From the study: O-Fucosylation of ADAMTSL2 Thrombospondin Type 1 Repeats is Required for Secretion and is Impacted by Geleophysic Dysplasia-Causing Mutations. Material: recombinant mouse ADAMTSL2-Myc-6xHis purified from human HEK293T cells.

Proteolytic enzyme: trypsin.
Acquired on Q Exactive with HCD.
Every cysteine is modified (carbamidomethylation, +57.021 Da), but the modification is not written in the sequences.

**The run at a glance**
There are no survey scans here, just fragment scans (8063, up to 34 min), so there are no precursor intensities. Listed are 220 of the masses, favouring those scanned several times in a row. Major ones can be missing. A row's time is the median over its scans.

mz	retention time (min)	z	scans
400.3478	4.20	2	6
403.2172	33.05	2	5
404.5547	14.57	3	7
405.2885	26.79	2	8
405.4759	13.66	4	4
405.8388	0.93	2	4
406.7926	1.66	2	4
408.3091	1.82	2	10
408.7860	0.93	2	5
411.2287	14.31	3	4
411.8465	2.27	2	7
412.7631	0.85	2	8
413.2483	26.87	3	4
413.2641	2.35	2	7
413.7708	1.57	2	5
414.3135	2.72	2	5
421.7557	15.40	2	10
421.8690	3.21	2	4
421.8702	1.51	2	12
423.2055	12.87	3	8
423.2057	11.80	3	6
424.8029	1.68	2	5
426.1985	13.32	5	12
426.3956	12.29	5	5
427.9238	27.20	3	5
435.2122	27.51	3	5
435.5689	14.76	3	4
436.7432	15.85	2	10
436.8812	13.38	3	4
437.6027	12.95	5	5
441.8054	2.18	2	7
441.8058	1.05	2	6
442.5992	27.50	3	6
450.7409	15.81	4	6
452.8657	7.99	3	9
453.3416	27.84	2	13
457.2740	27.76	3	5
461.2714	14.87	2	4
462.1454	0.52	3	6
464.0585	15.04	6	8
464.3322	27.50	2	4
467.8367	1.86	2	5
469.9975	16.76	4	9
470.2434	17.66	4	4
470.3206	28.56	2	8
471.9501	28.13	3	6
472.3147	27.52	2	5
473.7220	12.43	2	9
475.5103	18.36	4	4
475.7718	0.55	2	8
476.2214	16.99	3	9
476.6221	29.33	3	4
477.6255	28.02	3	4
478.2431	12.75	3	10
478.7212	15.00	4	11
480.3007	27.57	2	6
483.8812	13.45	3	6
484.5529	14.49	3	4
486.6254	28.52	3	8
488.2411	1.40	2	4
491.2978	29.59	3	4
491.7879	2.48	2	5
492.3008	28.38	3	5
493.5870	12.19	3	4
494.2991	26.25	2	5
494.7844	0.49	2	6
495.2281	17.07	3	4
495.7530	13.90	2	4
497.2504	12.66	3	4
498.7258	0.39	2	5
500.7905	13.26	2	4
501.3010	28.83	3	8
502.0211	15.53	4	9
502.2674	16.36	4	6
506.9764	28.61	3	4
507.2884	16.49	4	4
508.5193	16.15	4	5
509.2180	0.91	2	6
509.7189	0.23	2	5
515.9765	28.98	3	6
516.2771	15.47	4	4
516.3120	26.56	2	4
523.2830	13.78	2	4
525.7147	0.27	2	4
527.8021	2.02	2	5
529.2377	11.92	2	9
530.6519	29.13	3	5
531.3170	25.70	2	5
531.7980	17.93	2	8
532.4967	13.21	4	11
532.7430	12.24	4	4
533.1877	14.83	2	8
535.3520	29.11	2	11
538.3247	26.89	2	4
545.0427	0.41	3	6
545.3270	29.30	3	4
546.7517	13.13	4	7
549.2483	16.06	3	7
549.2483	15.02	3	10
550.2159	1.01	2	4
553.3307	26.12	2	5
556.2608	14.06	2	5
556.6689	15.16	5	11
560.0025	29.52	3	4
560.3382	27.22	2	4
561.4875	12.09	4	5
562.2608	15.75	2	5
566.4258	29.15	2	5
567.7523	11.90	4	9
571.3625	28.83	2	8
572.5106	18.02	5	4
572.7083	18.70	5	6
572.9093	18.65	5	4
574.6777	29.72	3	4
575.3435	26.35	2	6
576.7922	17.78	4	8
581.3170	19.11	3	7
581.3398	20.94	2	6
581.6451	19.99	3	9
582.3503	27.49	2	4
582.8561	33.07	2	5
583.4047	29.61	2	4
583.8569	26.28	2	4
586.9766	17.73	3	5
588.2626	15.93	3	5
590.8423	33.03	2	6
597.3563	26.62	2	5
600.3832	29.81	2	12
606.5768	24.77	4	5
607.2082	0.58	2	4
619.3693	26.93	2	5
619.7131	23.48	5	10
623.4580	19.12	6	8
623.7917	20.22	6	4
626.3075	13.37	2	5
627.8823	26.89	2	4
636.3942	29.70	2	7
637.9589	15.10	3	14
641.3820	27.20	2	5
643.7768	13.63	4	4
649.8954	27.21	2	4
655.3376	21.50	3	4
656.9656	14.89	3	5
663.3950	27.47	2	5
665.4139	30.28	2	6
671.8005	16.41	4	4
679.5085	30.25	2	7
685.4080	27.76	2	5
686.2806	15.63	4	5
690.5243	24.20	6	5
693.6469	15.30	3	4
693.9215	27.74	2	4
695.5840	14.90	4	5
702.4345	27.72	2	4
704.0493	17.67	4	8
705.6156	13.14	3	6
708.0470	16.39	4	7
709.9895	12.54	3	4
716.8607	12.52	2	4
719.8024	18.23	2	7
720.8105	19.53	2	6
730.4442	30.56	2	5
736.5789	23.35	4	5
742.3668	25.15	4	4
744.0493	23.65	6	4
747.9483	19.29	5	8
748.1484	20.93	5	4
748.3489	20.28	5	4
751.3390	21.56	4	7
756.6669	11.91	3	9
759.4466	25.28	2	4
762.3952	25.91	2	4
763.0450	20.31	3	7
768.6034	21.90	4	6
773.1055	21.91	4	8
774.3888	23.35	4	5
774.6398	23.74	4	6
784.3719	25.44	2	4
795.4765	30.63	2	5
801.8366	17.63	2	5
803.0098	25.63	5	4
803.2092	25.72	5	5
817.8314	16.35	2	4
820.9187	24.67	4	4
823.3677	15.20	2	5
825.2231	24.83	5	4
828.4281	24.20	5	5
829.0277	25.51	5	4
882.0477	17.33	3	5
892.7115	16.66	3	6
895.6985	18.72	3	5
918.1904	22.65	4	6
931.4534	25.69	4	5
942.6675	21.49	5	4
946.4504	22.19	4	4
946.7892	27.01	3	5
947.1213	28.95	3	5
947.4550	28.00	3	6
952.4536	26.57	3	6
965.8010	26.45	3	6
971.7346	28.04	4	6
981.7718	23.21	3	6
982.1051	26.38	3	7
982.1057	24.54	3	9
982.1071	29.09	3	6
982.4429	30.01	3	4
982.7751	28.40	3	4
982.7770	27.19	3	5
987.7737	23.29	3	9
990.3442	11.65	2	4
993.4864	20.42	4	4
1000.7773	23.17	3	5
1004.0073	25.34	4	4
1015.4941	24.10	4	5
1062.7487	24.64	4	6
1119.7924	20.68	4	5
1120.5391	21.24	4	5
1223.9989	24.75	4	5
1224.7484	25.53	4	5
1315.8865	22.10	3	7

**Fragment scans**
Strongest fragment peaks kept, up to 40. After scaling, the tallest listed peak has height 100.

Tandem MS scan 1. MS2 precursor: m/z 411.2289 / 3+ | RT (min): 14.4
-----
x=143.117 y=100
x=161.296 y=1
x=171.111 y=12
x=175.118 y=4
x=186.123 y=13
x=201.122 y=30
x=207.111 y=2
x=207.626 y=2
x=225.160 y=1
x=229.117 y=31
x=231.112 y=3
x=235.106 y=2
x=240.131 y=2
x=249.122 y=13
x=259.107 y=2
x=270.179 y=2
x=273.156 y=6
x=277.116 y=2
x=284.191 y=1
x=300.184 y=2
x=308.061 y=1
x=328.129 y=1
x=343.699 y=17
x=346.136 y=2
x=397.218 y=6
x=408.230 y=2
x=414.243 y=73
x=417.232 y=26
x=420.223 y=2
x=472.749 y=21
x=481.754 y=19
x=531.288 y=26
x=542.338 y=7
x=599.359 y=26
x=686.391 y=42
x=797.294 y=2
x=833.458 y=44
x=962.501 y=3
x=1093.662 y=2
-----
Fragment annotation:
a2: 143.117
b2: 171.111
y1: 175.118
int. GK: 186.123
int. VE-CO: 201.122
int. FS-CO: 207.111
y4^2: 207.626
int. VE: 229.117
int. FS: 235.106
int. PAA: 240.131
int. EF-CO: 249.122
int. EF-H2O: 259.107
b3: 270.179
int. SGK: 273.156
int. EF: 277.116
y6^2: 300.184
y7^2: 343.699
y4-NH3: 397.218
y8-H2O^2: 408.230
y4: 414.243
y8^2: 417.232
int. FSGK: 420.223
y9-H2O^2: 472.749
y9^2: 481.754
y10^2: 531.288
y5: 542.338
y6: 599.359
y7: 686.391
y8: 833.458
y9: 962.501
Potential peptides:
- GIVEFSGKPAAR - secure, 99%

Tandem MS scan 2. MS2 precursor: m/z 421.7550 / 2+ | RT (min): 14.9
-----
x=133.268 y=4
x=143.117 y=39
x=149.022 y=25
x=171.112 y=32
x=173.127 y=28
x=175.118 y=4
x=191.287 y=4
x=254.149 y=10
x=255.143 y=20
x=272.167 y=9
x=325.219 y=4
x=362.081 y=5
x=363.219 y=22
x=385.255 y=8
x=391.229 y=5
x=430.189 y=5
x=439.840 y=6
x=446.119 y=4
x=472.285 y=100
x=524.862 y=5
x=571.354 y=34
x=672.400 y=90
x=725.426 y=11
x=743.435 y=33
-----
Fragment annotation:
a2: 143.117
b2: 171.112
y1: 175.118
b3-H2O: 254.149
y2-NH3: 255.143
y2: 272.167
y7-H2O^2: 363.219
y3: 385.255
y4: 472.285
y5: 571.354
y6: 672.400
y7-H2O: 725.426
y7: 743.435
Potential peptides:
- VATVSLPR - secure, 99%

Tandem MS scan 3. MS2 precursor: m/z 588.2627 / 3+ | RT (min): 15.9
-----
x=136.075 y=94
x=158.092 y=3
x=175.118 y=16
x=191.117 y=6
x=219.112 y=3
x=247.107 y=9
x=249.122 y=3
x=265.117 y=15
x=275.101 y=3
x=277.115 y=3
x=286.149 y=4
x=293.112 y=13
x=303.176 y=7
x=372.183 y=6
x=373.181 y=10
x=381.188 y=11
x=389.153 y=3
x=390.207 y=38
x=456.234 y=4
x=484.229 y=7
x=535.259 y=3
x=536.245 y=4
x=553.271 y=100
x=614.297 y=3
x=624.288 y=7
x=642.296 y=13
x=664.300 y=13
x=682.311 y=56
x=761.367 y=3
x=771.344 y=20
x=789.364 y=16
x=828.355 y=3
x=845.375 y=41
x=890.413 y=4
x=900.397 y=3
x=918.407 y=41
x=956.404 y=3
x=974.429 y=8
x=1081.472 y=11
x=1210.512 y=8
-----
Fragment annotation:
imm(Y): 136.075
y1-NH3: 158.092
y1: 175.118
a2: 191.117
b2: 219.112
int. TF: 249.122
int. EY-CO: 265.117
int. EY-H2O: 275.101
int. FE: 277.115
y2-NH3: 286.149
int. EY: 293.112
y2: 303.176
y3-NH3: 373.181
y3: 390.207
a4: 456.234
b4: 484.229
y4-H2O: 535.259
y4-NH3: 536.245
y4: 553.271
b6-H2O: 624.288
b6: 642.296
y5-H2O: 664.300
y5: 682.311
a7: 761.367
b7: 789.364
y6-NH3: 828.355
y6: 845.375
a8: 890.413
b8-H2O: 900.397
b8: 918.407
y7-H2O: 956.404
b9: 1081.472
b10: 1210.512
Potential peptides:
- FAQHGTFEYEYSQR - secure, 99%

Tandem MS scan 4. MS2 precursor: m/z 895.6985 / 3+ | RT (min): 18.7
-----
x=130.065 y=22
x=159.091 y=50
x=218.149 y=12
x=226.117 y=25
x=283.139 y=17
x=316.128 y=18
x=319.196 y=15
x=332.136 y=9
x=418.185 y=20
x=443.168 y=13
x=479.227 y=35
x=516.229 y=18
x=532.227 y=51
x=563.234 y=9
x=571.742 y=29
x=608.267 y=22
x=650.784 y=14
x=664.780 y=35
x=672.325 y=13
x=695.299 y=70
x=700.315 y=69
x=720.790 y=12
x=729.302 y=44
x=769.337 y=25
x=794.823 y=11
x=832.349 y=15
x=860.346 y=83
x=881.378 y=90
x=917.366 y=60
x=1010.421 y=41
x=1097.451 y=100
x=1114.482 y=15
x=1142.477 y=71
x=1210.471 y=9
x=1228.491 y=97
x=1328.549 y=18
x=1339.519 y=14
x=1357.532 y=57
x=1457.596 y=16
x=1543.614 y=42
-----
Fragment annotation:
imm(W): 159.091
y2: 218.149
int. PQ: 226.117
int. NPA: 283.139
int. WE: 316.128
y3: 319.196
b3: 418.185
int. NPAC: 443.168
y4: 479.227
b4: 532.227
b10-NH3^2: 563.234
b10^2: 571.742
y5: 608.267
b11^2: 664.780
a6: 672.325
y6: 695.299
b6: 700.315
b12-NH3^2: 720.790
b12^2: 729.302
b13^2: 794.823
a7: 832.349
b7: 860.346
y7: 881.378
b8: 917.366
y8: 1010.421
y9: 1097.451
a10: 1114.482
b10: 1142.477
y10-H2O: 1210.471
y10: 1228.491
b11: 1328.549
y11-H2O: 1339.519
y11: 1357.532
b12: 1457.596
y12: 1543.614
Potential peptides:
- TCRNPACGPQWEMSEWSECTAK - secure, 99%

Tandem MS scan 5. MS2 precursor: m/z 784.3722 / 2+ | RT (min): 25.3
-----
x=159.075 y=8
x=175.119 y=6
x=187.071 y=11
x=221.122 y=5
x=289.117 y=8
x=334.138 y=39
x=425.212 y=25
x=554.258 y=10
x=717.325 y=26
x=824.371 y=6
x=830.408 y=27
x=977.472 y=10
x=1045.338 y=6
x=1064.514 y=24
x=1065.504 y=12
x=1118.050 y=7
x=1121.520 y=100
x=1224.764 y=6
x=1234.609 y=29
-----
Fragment annotation:
a2: 159.075
y1: 175.119
b2: 187.071
b3: 334.138
y3: 425.212
y4: 554.258
y5: 717.325
y6: 830.408
y7: 977.472
y8: 1064.514
y9: 1121.520
y10: 1234.609
Potential peptides:
- DAFLGSFLYEYSR - secure, 99%

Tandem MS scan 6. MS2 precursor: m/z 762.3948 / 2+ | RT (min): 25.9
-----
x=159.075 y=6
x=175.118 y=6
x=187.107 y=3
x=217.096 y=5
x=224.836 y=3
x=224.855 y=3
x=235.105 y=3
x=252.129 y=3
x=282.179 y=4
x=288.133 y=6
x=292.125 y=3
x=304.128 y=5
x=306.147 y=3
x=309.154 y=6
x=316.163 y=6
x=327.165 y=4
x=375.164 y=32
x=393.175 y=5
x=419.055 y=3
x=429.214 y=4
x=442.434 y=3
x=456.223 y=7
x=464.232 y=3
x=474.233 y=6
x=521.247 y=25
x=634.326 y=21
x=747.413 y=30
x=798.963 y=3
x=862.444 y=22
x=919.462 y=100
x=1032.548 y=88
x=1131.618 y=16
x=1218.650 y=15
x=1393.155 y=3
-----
Fragment annotation:
b2: 159.075
y1: 175.118
int. SV: 187.107
int. SF-H2O: 217.096
int. SF: 235.105
b3-H2O: 288.133
b3: 306.147
b4-H2O: 375.164
b4: 393.175
y4: 464.232
b5-H2O: 474.233
y5: 521.247
y6: 634.326
y7: 747.413
y8: 862.444
y9: 919.462
y10: 1032.548
y11: 1131.618
b13: 1218.650
Potential peptides:
- ASFSVLGDILGSAMR - secure, 99%

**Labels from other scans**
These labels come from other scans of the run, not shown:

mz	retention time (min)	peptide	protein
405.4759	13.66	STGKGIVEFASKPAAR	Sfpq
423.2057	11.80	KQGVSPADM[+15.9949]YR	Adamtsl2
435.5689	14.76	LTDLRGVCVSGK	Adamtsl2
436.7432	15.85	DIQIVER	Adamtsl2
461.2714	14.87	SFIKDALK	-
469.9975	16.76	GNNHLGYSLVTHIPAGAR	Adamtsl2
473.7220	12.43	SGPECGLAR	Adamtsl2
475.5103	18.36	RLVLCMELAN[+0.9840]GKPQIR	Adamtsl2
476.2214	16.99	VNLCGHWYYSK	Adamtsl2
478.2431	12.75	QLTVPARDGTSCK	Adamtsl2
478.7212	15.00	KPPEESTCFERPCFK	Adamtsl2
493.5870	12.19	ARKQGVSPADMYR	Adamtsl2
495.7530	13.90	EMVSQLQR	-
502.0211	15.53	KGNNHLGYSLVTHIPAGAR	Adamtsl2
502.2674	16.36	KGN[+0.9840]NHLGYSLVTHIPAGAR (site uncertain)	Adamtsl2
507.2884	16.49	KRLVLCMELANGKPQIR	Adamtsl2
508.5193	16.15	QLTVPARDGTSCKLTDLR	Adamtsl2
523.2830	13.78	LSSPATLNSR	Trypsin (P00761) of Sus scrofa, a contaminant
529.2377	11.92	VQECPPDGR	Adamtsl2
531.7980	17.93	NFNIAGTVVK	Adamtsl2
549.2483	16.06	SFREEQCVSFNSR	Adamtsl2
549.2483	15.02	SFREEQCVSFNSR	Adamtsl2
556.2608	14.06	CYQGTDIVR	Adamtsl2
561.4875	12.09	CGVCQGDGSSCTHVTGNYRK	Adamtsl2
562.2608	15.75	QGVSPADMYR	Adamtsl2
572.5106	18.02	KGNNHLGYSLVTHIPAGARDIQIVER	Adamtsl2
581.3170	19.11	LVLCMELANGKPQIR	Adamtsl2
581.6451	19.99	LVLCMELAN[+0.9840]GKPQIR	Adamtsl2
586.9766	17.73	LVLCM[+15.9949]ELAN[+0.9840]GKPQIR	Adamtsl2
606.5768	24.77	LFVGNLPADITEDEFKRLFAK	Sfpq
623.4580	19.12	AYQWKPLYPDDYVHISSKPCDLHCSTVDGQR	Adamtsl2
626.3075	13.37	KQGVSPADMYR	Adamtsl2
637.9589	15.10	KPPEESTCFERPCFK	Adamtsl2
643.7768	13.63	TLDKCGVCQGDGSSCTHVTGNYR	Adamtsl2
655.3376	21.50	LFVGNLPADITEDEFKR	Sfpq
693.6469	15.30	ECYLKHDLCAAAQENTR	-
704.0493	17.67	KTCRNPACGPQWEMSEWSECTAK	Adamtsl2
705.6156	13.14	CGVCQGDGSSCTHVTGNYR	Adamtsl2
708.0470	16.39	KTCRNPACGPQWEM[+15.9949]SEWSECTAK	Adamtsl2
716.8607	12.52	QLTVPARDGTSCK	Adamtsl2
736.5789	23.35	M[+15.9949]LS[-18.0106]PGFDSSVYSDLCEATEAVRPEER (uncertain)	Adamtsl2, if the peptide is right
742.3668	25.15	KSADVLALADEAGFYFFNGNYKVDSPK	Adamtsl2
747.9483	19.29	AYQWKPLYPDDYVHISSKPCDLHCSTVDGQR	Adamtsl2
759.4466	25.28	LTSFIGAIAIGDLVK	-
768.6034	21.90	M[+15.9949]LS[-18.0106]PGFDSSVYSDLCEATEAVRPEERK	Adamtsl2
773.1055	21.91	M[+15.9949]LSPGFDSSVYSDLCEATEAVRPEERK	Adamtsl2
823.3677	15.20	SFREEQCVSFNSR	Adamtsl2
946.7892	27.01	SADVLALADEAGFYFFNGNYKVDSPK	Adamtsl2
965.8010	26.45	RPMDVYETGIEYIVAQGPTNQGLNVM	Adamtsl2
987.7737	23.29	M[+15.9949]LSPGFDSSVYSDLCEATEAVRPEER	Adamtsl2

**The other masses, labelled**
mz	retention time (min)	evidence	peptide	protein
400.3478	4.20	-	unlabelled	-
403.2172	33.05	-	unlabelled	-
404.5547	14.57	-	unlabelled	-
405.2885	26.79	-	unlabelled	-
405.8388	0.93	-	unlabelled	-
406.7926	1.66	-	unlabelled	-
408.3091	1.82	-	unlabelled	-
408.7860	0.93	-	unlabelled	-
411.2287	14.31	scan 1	GIVEFSGKPAAR	Nono
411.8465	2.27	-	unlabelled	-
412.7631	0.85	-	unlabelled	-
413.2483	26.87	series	probably an ethoxylated polymer, in a series 44.026 Da apart in neutral mass	-
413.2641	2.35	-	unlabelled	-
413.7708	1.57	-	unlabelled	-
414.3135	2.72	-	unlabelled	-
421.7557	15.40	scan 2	VATVSLPR	Trypsin (P00761) of Sus scrofa, a contaminant
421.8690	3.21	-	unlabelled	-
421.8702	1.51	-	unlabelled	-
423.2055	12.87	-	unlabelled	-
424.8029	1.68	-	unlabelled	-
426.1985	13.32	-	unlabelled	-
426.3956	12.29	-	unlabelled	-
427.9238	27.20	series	probably an ethoxylated polymer, in a series 44.026 Da apart in neutral mass	-
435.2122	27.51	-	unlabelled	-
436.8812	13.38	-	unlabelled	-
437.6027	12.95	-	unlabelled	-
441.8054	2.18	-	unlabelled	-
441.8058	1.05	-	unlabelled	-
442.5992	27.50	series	probably an ethoxylated polymer, in a series 44.026 Da apart in neutral mass	-
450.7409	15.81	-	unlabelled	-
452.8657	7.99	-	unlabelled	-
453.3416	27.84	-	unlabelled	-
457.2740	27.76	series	probably an ethoxylated polymer, in a series 44.026 Da apart in neutral mass	-
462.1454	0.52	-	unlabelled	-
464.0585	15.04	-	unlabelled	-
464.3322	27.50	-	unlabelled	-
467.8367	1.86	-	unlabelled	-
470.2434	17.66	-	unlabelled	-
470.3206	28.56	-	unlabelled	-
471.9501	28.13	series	probably an ethoxylated polymer, in a series 44.026 Da apart in neutral mass	-
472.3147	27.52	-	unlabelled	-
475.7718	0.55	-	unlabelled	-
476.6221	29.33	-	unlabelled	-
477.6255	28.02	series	probably an ethoxylated polymer, in a series 44.026 Da apart in neutral mass	-
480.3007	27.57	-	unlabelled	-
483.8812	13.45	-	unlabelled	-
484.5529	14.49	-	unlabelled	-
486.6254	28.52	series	probably an ethoxylated polymer, in a series 44.026 Da apart in neutral mass	-
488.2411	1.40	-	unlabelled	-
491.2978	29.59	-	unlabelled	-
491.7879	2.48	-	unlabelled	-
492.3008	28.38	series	probably an ethoxylated polymer, in a series 44.026 Da apart in neutral mass	-
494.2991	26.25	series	probably an ethoxylated polymer, in a series 44.026 Da apart in neutral mass	-
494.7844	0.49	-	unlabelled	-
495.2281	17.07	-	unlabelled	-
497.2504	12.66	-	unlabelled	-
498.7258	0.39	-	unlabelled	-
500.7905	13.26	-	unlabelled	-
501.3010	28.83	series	probably an ethoxylated polymer, in a series 44.026 Da apart in neutral mass	-
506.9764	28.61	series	probably an ethoxylated polymer, in a series 44.026 Da apart in neutral mass	-
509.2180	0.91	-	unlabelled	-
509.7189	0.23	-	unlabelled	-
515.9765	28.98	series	probably an ethoxylated polymer, in a series 44.026 Da apart in neutral mass	-
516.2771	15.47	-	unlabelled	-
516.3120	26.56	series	probably an ethoxylated polymer, in a series 44.026 Da apart in neutral mass	-
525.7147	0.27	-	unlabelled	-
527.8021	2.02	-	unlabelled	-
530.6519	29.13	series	probably an ethoxylated polymer, in a series 44.026 Da apart in neutral mass	-
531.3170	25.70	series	probably an ethoxylated polymer, in a series 44.026 Da apart in neutral mass	-
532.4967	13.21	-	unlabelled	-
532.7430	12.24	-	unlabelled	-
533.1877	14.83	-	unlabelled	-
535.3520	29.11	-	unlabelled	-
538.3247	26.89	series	probably an ethoxylated polymer, in a series 44.026 Da apart in neutral mass	-
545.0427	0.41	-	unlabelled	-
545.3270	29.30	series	probably an ethoxylated polymer, in a series 44.026 Da apart in neutral mass	-
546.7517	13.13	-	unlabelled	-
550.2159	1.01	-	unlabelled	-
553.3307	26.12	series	probably an ethoxylated polymer, in a series 44.026 Da apart in neutral mass	-
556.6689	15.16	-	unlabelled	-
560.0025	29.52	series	probably an ethoxylated polymer, in a series 44.026 Da apart in neutral mass	-
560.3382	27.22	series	probably an ethoxylated polymer, in a series 44.026 Da apart in neutral mass	-
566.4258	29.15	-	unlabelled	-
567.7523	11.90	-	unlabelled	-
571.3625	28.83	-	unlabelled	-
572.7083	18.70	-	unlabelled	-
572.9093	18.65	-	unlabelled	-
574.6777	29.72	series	probably an ethoxylated polymer, in a series 44.026 Da apart in neutral mass	-
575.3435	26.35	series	probably an ethoxylated polymer, in a series 44.026 Da apart in neutral mass	-
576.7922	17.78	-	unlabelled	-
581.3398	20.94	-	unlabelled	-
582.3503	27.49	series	probably an ethoxylated polymer, in a series 44.026 Da apart in neutral mass	-
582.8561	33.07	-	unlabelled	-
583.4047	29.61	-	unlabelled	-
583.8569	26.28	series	probably an ethoxylated polymer, in a series 44.026 Da apart in neutral mass	-
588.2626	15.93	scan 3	FAQHGTFEYEYSQR	Sfpq
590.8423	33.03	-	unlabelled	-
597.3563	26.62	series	probably an ethoxylated polymer, in a series 44.026 Da apart in neutral mass	-
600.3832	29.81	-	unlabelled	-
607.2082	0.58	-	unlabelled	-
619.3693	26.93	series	probably an ethoxylated polymer, in a series 44.026 Da apart in neutral mass	-
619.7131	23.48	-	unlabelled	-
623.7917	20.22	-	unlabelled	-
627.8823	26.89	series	probably an ethoxylated polymer, in a series 44.026 Da apart in neutral mass	-
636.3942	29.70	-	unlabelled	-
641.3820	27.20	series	probably an ethoxylated polymer, in a series 44.026 Da apart in neutral mass	-
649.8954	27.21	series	probably an ethoxylated polymer, in a series 44.026 Da apart in neutral mass	-
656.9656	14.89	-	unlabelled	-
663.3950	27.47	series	probably an ethoxylated polymer, in a series 44.026 Da apart in neutral mass	-
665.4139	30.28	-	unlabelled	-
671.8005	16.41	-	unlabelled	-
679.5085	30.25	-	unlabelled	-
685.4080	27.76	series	probably an ethoxylated polymer, in a series 44.026 Da apart in neutral mass	-
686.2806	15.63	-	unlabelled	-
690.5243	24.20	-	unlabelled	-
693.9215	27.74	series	probably an ethoxylated polymer, in a series 44.026 Da apart in neutral mass	-
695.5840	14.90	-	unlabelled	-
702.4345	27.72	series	probably an ethoxylated polymer, in a series 44.026 Da apart in neutral mass	-
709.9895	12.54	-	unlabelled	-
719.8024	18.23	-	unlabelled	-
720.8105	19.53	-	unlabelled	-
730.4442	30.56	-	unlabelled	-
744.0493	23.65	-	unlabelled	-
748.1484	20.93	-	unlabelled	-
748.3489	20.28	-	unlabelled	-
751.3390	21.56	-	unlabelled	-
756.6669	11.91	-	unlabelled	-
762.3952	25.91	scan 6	ASFSVLGDILGSAMR	A2M of Bos taurus, a contaminant
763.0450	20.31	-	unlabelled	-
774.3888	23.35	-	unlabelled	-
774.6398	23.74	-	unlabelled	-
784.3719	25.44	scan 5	DAFLGSFLYEYSR	ALB of Bos taurus, a contaminant
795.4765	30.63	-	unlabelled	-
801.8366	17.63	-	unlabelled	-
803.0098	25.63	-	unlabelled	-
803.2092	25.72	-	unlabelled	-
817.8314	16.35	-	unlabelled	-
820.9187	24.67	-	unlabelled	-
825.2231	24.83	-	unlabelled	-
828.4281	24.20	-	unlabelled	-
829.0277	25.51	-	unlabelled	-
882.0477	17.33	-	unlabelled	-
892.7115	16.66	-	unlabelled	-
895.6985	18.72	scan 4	TCRNPACGPQWEMSEWSECTAK	Adamtsl2
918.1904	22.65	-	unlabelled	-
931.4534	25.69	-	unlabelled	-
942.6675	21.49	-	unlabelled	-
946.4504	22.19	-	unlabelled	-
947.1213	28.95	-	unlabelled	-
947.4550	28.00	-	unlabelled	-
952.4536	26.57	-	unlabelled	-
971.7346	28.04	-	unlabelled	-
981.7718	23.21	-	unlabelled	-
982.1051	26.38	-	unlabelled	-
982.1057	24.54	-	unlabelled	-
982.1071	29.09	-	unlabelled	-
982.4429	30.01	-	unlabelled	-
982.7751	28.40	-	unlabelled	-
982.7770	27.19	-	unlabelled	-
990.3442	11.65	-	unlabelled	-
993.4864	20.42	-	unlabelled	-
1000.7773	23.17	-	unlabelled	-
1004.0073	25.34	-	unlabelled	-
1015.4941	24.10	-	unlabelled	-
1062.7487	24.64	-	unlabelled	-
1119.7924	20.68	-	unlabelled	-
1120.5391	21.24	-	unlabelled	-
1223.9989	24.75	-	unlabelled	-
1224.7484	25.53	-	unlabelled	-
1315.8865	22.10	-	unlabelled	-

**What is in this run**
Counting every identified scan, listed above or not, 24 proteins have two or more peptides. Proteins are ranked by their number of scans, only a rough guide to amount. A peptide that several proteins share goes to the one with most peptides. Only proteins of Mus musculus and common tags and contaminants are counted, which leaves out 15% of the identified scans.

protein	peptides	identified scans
ADAMTS-like protein 2 (Adamtsl2, Q7TSK7)	77	395
Splicing factor, proline- and glutamine-rich (Sfpq, Q8VIJ6)	20	59
Non-POU domain-containing octamer-binding protein (Nono, Q99K48)	17	28
Albumin (ALB, P02769, Bos taurus), a common contaminant	8	19
Heterogeneous nuclear ribonucleoprotein L (Hnrnpl, Q8R081)	11	16
Trypsin (P00761, Sus scrofa), a common contaminant	2	10
Tubulin alpha-1B chain (Tuba1b, P05213) (or a close relative)	7	8
Elongation factor 2 (Eef2, P58252)	6	7
Splicing factor 3A subunit 1 (Sf3a1, Q8K4Z5)	5	6
Actin, cytoplasmic 2 (Actg1, P63260)	4	6
T-complex protein 1 subunit beta (Cct2, P80314)	4	5
Alpha-2-macroglobulin (A2M, Q7SIH1, Bos taurus), a common contaminant	3	5
ATP-dependent RNA helicase DDX42 (Ddx42, Q810A7)	3	4
Splicing factor 3A subunit 3 (Sf3a3, Q9D554)	2	4
ATP-dependent RNA helicase DHX15 (Dhx15, O35286)	3	3
Paraspeckle component 1 (Pspc1, Q8R326)	3	3
Splicing factor 3B subunit 1 (Sf3b1, Q99NB9)	3	3
Splicing factor 3B subunit 3 (Sf3b3, Q921M3)	3	3
PHD finger-like domain-containing protein 5A (Phf5a, P83870)	3	3
Tubulin beta-5 chain (Tubb5, P99024) (or a close relative)	3	3
DNA topoisomerase 1 (Top1, Q04750)	2	3
Cleavage and polyadenylation specificity factor subunit 7 (Cpsf7, Q8BTV2)	2	2
Pyruvate kinase PKM (Pkm, P52480)	2	2
T-complex protein 1 subunit alpha (Tcp1, P11983)	2	2